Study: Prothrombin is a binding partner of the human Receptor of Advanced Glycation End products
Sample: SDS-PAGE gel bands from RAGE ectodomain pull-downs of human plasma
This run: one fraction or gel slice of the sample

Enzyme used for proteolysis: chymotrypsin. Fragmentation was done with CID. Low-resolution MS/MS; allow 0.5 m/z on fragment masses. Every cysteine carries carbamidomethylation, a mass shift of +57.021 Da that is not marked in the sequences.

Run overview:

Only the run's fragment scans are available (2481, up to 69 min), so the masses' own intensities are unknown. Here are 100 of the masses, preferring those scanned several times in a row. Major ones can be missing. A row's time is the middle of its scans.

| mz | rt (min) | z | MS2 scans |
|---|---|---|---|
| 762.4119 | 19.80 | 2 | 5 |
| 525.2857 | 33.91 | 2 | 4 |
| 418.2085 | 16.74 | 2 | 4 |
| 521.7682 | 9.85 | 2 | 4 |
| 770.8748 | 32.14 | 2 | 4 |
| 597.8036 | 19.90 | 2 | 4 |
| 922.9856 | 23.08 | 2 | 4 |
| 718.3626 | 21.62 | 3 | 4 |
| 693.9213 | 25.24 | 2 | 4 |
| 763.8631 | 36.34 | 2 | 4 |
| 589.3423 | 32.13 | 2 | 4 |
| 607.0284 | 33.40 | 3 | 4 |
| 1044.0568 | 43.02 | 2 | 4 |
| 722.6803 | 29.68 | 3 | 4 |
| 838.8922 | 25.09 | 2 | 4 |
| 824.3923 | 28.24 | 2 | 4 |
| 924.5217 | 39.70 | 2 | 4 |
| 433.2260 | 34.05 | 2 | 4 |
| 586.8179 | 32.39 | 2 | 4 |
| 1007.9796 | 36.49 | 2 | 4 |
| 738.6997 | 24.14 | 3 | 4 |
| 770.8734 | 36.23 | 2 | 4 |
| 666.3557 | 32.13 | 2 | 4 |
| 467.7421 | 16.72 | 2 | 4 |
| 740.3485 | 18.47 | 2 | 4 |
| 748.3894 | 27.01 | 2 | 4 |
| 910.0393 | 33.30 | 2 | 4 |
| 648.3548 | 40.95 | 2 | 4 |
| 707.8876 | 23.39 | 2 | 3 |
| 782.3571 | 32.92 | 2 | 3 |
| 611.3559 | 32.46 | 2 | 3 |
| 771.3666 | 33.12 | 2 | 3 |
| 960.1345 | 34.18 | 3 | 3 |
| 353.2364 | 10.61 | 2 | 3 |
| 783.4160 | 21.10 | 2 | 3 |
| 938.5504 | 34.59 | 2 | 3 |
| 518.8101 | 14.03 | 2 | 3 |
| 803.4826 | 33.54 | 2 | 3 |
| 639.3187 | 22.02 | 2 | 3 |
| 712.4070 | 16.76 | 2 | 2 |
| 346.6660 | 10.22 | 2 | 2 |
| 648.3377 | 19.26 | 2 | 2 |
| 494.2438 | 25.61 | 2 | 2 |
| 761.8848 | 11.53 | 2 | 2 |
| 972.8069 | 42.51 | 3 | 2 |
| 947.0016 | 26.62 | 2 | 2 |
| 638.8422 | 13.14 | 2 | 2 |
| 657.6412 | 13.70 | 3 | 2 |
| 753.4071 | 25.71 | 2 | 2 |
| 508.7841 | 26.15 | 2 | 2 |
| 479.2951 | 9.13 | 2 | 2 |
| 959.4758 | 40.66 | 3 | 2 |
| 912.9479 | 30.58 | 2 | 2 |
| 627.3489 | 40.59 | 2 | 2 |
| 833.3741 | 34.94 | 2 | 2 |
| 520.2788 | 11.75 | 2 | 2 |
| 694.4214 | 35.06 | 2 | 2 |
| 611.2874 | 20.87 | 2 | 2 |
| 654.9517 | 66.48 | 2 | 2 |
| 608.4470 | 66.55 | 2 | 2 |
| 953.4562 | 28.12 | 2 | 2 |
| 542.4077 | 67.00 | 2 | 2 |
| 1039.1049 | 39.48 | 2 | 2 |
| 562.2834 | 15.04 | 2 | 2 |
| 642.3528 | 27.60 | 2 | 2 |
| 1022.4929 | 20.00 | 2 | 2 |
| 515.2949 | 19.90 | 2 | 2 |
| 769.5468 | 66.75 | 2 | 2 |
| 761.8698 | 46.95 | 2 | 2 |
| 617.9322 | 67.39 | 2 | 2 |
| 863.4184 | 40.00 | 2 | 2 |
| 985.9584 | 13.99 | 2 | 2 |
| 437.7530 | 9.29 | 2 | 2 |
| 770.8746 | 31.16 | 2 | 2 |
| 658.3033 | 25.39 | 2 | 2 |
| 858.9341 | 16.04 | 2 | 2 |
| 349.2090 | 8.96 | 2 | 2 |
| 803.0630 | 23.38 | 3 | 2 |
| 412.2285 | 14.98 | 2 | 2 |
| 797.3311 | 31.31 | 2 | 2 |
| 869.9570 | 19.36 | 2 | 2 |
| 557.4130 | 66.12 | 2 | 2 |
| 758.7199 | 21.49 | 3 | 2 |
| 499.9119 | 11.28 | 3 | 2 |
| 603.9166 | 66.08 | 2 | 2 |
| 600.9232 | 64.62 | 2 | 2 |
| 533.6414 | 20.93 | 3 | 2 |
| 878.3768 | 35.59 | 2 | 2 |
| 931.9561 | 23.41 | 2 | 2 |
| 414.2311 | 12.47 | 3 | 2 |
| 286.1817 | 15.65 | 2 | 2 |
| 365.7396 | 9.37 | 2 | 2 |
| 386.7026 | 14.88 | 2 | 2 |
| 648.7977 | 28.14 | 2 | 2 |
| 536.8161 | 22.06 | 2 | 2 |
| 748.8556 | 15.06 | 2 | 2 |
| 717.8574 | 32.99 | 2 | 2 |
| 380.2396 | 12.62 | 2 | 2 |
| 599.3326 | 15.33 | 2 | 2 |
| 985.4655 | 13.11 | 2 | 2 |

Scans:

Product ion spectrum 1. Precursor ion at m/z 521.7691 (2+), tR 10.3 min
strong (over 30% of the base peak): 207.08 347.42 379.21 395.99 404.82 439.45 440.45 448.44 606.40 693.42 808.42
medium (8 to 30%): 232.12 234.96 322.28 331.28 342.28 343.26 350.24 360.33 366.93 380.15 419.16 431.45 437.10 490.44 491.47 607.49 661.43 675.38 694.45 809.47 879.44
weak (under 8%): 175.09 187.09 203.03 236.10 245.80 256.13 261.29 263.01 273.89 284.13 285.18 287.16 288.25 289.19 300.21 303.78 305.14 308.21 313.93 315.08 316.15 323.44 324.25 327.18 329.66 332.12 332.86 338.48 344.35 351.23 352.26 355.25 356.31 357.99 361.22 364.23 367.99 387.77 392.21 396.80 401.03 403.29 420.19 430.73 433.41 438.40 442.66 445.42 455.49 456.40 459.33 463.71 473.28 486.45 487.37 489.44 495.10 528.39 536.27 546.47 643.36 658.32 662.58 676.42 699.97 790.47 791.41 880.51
Putative peptide: YADSVKGRF (confidence 0.99)
From: Immunoglobulin alpha-2 heavy chain (P0DOX2) (or a close relative)
Peak annotations: a(2) 207.08; y(2)-NH3 305.14; y(2) 322.28; y(6)^2+ 347.42; b(3) 350.24; b(3) 13C 351.23; y(3) 379.21; y(3) 13C 380.15; y(7)^2+ 404.82; b(4)-H2O 419.16; b(4) 437.10; b(8)^2+ 439.45; y(8)^2+ 440.45; b(5) 536.27; y(5) 606.40; y(5) 13C 607.49; y(6)-H2O 675.38; y(6) 693.42; y(6) 13C 694.45; y(7)-H2O 790.47; y(7)-NH3 791.41; y(7) 808.42; y(7) 13C 809.47; y(8) 879.44; y(8) 13C 880.51

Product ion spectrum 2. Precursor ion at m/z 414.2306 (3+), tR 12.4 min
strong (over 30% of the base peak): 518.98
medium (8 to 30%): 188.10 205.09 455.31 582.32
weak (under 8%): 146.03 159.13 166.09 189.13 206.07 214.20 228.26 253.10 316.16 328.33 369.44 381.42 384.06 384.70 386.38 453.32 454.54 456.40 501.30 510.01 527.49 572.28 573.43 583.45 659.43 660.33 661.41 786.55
Putative peptide: VRQAPGKGLEW (confidence 0.99)
From: Immunoglobulin gamma-1 heavy chain (P0DOX5) (or a close relative)
Peak annotations: y(1)-NH3 188.10; y(1) 205.09; y(7)-H2O^2+ 384.70; b(9)^2+ 454.54; b(4) 455.31; b(4) 13C 456.40; b(10)-H2O^2+ 510.01; b(10)^2+ 518.98

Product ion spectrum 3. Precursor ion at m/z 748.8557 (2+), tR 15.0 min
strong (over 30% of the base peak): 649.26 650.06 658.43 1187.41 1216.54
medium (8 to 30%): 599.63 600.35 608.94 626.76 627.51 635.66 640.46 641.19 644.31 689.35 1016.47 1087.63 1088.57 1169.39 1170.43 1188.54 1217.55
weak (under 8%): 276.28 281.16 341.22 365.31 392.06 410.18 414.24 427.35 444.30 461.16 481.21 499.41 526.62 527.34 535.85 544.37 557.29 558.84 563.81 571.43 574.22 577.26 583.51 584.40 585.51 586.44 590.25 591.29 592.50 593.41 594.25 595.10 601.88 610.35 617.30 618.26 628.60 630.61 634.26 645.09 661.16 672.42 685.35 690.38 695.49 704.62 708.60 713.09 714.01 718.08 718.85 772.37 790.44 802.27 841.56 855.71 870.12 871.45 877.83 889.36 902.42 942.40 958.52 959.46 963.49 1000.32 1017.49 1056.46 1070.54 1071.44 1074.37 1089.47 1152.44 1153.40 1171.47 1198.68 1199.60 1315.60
Putative peptide: KLGQSLDCNAEVY (confidence 0.99)
From: Kininogen-1 (KNG1, P01042)
Peak annotations: b(4) 427.35; y(4) 481.21; b(11)^2+ 608.94; b(6)-NH3 610.35; b(6) 627.51; b(6) 13C 628.60; b(12)^2+ 658.43; b(8) 902.42; b(9) 1016.47; b(9) 13C 1017.49; b(10) 1087.63; b(10) 13C 1088.57; b(11)-NH3 1199.60; b(11) 1216.54; b(11) 13C 1217.55; b(12) 1315.60

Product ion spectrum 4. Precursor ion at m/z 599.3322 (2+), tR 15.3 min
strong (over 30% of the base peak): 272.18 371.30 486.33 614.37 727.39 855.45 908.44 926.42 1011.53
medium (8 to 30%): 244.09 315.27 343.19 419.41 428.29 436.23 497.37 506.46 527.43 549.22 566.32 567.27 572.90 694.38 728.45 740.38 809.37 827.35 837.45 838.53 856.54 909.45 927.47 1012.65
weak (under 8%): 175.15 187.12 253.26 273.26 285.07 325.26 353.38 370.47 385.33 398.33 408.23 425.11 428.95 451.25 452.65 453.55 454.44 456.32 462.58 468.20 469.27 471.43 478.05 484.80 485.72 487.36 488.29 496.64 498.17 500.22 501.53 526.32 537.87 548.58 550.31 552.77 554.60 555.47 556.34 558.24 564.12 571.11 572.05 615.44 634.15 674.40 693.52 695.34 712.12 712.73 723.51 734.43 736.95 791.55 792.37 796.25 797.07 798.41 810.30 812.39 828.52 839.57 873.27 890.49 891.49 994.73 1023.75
Putative peptide: SVGVQLQDVPR (confidence 0.99)
From: Complement C4-A (C4A, P0C0L4) (or a close relative)
Peak annotations: y(1) 175.15; b(2) 187.12; b(3) 244.09; y(2) 272.18; a(4) 315.27; b(4)-H2O 325.26; b(4) 343.19; y(3) 371.30; y(7)-H2O^2+ 419.41; y(7)^2+ 428.29; y(4)-H2O 468.20; y(4) 486.33; y(4) 13C 487.36; y(9)-H2O^2+ 497.37; y(9)^2+ 506.46; b(6)-H2O 566.32; y(5) 614.37; y(5) 13C 615.44; b(7)-H2O 694.38; y(6) 727.39; y(6) 13C 728.45; b(8)-H2O 809.37; b(8) 827.35; b(8) 13C 828.52; y(7)-H2O 837.45; y(7)-NH3 838.53; y(7)-NH3 13C 839.57; y(7) 855.45; y(7) 13C 856.54; b(9)-H2O 908.44; b(9) 926.42; b(9) 13C 927.47; y(9) 1011.53; y(9) 13C 1012.65

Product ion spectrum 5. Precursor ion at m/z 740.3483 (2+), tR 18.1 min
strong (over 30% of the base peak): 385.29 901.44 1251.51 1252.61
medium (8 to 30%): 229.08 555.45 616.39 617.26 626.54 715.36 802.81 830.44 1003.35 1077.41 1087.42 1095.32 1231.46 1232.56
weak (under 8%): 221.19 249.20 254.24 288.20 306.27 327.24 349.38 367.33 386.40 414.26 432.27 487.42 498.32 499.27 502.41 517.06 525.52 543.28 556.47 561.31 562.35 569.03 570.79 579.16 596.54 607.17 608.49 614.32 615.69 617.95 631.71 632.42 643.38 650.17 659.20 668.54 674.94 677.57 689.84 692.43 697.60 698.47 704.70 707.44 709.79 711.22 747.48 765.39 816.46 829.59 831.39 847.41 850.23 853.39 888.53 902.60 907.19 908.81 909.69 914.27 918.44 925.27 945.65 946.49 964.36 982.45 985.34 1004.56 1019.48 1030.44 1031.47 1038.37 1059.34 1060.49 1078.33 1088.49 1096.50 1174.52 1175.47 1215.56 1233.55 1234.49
Putative peptide: TFGSGEADCGLRPL (confidence 0.99)
From: Prothrombin (F2, P00734)
Peak annotations: a(2) 221.19; y(2) 229.08; b(2) 249.20; b(3)-H2O 288.20; b(3) 306.27; y(3) 385.29; y(3) 13C 386.40; y(4) 498.32; y(4) 13C 499.27; y(5) 555.45; y(5) 13C 556.47; b(6)-H2O 561.31; b(6)-H2O 13C 562.35; b(6) 579.16; y(12)^2+ 616.39; b(12)^2+ 626.54; b(7) 650.17; y(6) 715.36; b(8) 765.39; y(7) 830.44; y(7) 13C 831.39; y(8) 901.44; y(8) 13C 902.60; b(9) 925.27; b(10) 982.45; y(9) 1030.44; y(9) 13C 1031.47; b(11)-H2O 1077.41; b(11)-H2O 13C 1078.33; y(10) 1087.42; y(10) 13C 1088.49; b(11) 1095.32; b(11) 13C 1096.50; y(11) 1174.52; y(11) 13C 1175.47; y(12) 1231.46; y(12) 13C 1232.56; b(12) 1251.51; b(12) 13C 1252.61

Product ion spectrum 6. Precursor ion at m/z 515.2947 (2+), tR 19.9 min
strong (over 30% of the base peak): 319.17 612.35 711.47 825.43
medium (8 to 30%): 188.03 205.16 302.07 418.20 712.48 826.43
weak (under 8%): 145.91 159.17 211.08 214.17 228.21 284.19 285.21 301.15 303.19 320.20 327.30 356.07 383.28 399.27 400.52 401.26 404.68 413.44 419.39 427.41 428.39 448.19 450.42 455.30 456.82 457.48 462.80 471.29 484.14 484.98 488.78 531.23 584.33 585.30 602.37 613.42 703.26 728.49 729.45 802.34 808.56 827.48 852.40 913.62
Putative peptide: ARVTALVNW (confidence 0.99)
From: Chymotrypsinogen A (P00766, Bos taurus), a common contaminant
Peak annotations: imm(W) 159.17; y(1)-NH3 188.03; y(1) 205.16; y(2)-H2O 301.15; y(2)-NH3 302.07; y(2) 319.17; y(3)-NH3 401.26; y(3) 418.20; y(3) 13C 419.39; b(4) 428.39; y(4) 531.23; y(5) 602.37; b(6) 612.35; b(6) 13C 613.42; b(7) 711.47; b(7) 13C 712.48; b(8) 825.43; b(8) 13C 826.43

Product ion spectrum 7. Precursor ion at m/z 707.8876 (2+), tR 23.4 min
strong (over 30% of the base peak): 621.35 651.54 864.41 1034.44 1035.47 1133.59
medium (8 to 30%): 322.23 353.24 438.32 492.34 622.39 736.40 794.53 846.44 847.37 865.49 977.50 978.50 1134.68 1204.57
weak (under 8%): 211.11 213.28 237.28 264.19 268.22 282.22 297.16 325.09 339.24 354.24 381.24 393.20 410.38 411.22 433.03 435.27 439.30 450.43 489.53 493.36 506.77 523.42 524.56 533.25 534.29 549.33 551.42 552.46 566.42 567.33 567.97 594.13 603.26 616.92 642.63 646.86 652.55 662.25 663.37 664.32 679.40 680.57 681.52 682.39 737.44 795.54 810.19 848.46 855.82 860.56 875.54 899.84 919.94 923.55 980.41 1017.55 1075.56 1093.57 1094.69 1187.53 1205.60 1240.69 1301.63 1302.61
Putative peptide: LPAVGIQDEGIFR (confidence 0.99)
From: Advanced glycosylation end product-specific receptor (AGER, Q15109)
Peak annotations: b(2) 211.11; b(3)-H2O 264.19; b(3) 282.22; y(2) 322.23; a(4) 353.24; b(4) 381.24; a(5) 410.38; y(3) 435.27; b(5) 438.32; b(5) 13C 439.30; y(8)^2+ 489.53; y(4) 492.34; y(4) 13C 493.36; a(6) 523.42; b(6) 551.42; b(6) 13C 552.46; y(10)^2+ 567.33; y(5) 621.35; y(5) 13C 622.39; y(12)^2+ 651.54; b(7) 679.40; b(7) 13C 680.57; y(6) 736.40; y(6) 13C 737.44; b(8) 794.53; b(8) 13C 795.54; y(7)-H2O 846.44; y(7)-NH3 847.37; y(7)-NH3 13C 848.46; y(7) 864.41; y(7) 13C 865.49; b(9) 923.55; y(8) 977.50; y(8) 13C 978.50; b(10) 980.41; y(9)-NH3 1017.55; y(9) 1034.44; y(9) 13C 1035.47; b(11) 1093.57; b(11) 13C 1094.69; y(10) 1133.59; y(10) 13C 1134.68; y(11) 1204.57; y(11) 13C 1205.60; b(12) 1240.69

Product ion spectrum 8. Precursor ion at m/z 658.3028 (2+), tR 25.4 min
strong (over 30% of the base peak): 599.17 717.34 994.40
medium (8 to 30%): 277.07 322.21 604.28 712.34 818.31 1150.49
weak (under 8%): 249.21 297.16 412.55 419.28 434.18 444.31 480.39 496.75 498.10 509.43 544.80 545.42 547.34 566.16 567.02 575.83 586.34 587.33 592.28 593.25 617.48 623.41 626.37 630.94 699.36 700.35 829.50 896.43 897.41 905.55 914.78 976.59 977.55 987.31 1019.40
Putative peptide: SAYPGQITSNMF (confidence 0.99)
From: Serine protease 1 (PRSS1, P00760, Bos taurus), a common contaminant
Peak annotations: b(3) 322.21; y(4) 498.10; y(5) 599.17; b(6) 604.28; y(6) 712.34; b(7) 717.34; b(8) 818.31; y(9)-NH3 977.55; y(9) 994.40; b(10) 1019.40; b(11) 1150.49

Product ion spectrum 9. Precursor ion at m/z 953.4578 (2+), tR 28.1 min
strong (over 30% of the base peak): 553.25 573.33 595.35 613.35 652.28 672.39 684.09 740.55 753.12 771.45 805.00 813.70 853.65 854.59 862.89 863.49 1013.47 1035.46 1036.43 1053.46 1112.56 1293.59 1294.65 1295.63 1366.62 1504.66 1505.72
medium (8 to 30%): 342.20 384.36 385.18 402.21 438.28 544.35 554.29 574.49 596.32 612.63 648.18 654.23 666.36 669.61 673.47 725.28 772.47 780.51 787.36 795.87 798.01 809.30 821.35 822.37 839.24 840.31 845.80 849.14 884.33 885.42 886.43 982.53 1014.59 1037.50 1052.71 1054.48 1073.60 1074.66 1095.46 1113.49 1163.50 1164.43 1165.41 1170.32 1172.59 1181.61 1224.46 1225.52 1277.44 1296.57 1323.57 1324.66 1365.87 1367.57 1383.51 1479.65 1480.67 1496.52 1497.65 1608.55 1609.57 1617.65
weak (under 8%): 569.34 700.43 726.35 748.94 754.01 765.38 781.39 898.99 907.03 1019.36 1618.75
Putative peptide: QCLPNPEDVKMALEVY (confidence 0.99)
From: C4b-binding protein alpha chain (C4BPA, P04003)
Peak annotations: b(3) 402.21; b(5)-H2O 595.35; b(5) 613.35; y(6) 725.28; b(13)^2+ 748.94; y(13)^2+ 753.12; b(7)-H2O 821.35; b(7)-NH3 822.37; b(7) 839.24; y(7) 853.65; b(15)^2+ 862.89; b(9)-H2O 1035.46; b(9) 1053.46; b(9) 13C 1054.48; b(10)-H2O 1163.50; b(10) 1181.61; y(11) 1293.59; y(11) 13C 1294.65; b(12) 1383.51; b(13)-NH3 1479.65; b(13)-NH3 13C 1480.67; y(13) 1504.66; y(13) 13C 1505.72; y(14) 1617.65; y(14) 13C 1618.75

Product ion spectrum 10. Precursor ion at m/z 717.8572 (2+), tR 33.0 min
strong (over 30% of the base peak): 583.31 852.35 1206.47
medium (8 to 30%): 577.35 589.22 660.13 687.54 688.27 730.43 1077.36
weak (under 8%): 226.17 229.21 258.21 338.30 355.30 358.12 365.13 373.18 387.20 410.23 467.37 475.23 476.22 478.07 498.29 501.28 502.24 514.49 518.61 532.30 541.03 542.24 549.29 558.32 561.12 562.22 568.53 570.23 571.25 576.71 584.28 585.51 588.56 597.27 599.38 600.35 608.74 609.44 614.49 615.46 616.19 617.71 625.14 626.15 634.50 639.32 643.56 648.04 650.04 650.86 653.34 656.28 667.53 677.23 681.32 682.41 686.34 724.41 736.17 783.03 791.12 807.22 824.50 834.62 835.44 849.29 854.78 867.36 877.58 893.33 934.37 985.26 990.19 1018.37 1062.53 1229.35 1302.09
Putative peptide: CLVQGFFPQEPL (confidence 0.99)
From: Immunoglobulin heavy constant alpha 1 (IGHA1, P01876) (or a close relative)
Peak annotations: y(2) 229.21; b(3)-H2O 355.30; b(3) 373.18; b(4) 501.28; b(5) 558.32; y(5) 583.31; y(5) 13C 584.28; b(6)-NH3 688.27; y(6) 730.43; b(7)-NH3 835.44; b(7) 852.35; y(8) 934.37; y(9) 1062.53; b(9) 1077.36; b(10) 1206.47

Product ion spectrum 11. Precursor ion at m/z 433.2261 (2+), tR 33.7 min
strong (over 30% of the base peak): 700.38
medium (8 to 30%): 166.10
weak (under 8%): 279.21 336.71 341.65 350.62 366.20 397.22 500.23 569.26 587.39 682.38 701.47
Putative peptide: PPSFASIF (confidence 0.90)
From: Immunoglobulin heavy constant mu (IGHM, P01871) (or a close relative)
Peak annotations: y(1) 166.10; y(2) 279.21; y(3) 366.20; b(5) 500.23; b(6)-H2O 569.26; b(6) 587.39; b(7)-H2O 682.38; b(7) 700.38; b(7) 13C 701.47

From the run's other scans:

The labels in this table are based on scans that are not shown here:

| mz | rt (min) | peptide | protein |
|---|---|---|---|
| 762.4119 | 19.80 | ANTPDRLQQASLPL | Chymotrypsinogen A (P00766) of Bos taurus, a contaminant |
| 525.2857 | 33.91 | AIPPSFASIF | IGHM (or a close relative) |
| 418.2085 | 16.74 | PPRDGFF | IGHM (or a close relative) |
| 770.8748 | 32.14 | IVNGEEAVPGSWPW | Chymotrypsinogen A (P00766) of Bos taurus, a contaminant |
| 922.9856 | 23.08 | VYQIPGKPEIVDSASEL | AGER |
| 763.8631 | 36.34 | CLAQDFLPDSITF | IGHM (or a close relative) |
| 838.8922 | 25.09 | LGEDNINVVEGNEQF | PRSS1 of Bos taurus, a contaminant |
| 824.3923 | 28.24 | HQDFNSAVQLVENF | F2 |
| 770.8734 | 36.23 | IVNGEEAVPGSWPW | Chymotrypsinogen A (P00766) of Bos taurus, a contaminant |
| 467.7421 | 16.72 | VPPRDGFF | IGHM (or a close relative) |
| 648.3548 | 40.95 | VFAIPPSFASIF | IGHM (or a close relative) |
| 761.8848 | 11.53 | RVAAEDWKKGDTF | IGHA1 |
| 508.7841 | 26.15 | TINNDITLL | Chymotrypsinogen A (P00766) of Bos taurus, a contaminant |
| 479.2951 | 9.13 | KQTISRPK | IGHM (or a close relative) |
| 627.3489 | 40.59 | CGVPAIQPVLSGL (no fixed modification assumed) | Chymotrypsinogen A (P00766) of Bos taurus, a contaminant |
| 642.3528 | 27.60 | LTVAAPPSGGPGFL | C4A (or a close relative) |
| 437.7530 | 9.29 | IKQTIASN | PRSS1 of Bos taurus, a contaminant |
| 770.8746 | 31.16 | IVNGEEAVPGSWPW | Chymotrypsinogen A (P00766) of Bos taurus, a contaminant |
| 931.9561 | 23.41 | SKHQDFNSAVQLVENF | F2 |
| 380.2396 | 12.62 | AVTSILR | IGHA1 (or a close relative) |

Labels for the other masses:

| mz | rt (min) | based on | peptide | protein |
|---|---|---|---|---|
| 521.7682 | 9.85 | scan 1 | YADSVKGRF | Immunoglobulin alpha-2 heavy chain (P0DOX2) (or a close relative) |
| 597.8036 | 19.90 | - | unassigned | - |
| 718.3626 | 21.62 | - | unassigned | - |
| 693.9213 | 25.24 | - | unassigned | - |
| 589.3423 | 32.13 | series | probably an ethoxylated polymer, one of a series 44.026 Da apart in neutral mass | - |
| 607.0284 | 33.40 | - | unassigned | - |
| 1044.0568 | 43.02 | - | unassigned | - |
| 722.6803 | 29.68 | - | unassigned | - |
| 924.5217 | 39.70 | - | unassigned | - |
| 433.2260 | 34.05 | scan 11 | PPSFASIF | IGHM (or a close relative) |
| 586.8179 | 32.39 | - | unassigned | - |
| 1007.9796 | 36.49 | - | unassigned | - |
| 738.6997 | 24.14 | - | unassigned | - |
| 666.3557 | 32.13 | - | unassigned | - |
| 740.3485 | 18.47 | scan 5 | TFGSGEADCGLRPL | F2 |
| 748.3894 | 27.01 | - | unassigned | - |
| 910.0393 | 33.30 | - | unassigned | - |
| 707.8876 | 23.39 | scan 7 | LPAVGIQDEGIFR | AGER |
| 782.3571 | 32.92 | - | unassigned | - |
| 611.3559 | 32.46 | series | probably an ethoxylated polymer, one of a series 44.026 Da apart in neutral mass | - |
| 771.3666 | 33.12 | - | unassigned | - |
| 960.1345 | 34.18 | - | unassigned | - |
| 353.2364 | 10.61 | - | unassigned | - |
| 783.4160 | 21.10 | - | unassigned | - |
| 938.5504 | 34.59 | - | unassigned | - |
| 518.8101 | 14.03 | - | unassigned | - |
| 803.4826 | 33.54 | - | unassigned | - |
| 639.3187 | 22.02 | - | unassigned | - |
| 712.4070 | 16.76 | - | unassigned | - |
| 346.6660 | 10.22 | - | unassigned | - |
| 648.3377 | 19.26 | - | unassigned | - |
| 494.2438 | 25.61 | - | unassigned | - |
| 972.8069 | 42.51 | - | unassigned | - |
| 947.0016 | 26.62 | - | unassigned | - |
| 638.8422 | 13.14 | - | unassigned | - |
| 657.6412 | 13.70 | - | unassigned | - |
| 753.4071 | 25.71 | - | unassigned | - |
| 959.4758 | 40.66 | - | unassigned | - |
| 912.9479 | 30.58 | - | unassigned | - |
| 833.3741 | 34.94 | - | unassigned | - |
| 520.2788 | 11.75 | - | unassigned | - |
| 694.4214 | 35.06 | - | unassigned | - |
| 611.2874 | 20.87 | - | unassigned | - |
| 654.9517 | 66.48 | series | probably an ethoxylated polymer, one of a series 44.026 Da apart in neutral mass | - |
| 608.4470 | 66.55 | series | probably an ethoxylated polymer, one of a series 44.026 Da apart in neutral mass | - |
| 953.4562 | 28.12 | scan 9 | QCLPNPEDVKMALEVY | C4BPA |
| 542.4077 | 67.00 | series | probably an ethoxylated polymer, one of a series 44.026 Da apart in neutral mass | - |
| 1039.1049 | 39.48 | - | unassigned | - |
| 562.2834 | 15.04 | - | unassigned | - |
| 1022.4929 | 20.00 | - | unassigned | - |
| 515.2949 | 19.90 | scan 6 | ARVTALVNW | Chymotrypsinogen A (P00766) of Bos taurus, a contaminant |
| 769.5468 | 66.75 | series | probably an ethoxylated polymer, one of a series 44.026 Da apart in neutral mass | - |
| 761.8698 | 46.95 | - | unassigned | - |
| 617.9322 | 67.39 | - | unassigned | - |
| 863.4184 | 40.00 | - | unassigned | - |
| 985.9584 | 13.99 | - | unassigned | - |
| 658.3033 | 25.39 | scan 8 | SAYPGQITSNMF | PRSS1 of Bos taurus, a contaminant |
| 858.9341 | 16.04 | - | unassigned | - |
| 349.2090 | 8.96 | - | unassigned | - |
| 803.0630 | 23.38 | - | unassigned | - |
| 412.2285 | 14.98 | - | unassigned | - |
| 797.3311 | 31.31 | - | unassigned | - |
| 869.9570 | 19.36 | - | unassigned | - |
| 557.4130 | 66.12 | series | probably an ethoxylated polymer, one of a series 44.026 Da apart in neutral mass | - |
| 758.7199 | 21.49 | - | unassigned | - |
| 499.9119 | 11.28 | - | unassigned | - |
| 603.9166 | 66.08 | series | probably an ethoxylated polymer, one of a series 44.026 Da apart in neutral mass | - |
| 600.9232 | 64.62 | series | probably an ethoxylated polymer, one of a series 44.026 Da apart in neutral mass | - |
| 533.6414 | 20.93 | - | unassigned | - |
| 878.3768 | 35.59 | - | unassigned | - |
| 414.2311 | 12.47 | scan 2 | VRQAPGKGLEW | Immunoglobulin gamma-1 heavy chain (P0DOX5) (or a close relative) |
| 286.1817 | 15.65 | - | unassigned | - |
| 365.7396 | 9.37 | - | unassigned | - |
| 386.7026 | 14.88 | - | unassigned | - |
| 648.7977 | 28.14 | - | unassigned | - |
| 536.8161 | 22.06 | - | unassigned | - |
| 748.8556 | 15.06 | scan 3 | KLGQSLDCNAEVY | KNG1 |
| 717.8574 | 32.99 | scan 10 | CLVQGFFPQEPL | IGHA1 (or a close relative) |
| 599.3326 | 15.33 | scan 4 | SVGVQLQDVPR | C4A (or a close relative) |
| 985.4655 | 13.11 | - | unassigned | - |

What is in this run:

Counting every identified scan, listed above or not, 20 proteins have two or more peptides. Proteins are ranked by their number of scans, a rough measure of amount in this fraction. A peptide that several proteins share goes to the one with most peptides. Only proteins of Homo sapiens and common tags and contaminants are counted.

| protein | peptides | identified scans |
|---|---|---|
| Prothrombin (F2, P00734) | 69 | 152 |
| Immunoglobulin heavy constant mu (IGHM, P01871) | 52 | 118 |
| C4b-binding protein alpha chain (C4BPA, P04003) | 39 | 76 |
| Chymotrypsinogen A (P00766, Bos taurus), a common contaminant | 33 | 73 |
| Advanced glycosylation end product-specific receptor (AGER, Q15109) | 21 | 45 |
| Immunoglobulin heavy constant alpha 1 (IGHA1, P01876) | 19 | 42 |
| Histidine-rich glycoprotein (HRG, P04196) | 19 | 34 |
| Serine protease 1 (PRSS1, P00760, Bos taurus), a common contaminant | 13 | 24 |
| Kininogen-1 (KNG1, P01042) | 13 | 21 |
| Complement C4-A (C4A, P0C0L4) (or a close relative) | 13 | 20 |
| Immunoglobulin gamma-1 heavy chain (P0DOX5) (or a close relative) | 10 | 20 |
| Vitamin K-dependent protein S (PROS1, P07225) | 11 | 18 |
| Keratin, type II cytoskeletal 1 (KRT1, P04264), a common contaminant | 6 | 8 |
| Albumin (ALB, P02768) | 5 | 8 |
| Fibrinogen beta chain (FGB, P02675) | 3 | 8 |
| Keratin, type I cytoskeletal 10 (KRT10, P13645), a common contaminant | 3 | 4 |
| Immunoglobulin alpha-2 heavy chain (P0DOX2) (or a close relative) | 2 | 4 |
| Fibrinogen alpha chain (FGA, P02671) | 2 | 4 |
| Band 3 anion transport protein (SLC4A1, P02730) | 2 | 3 |
| Vitamin K-dependent protein Z (PROZ, P22891) | 2 | 3 |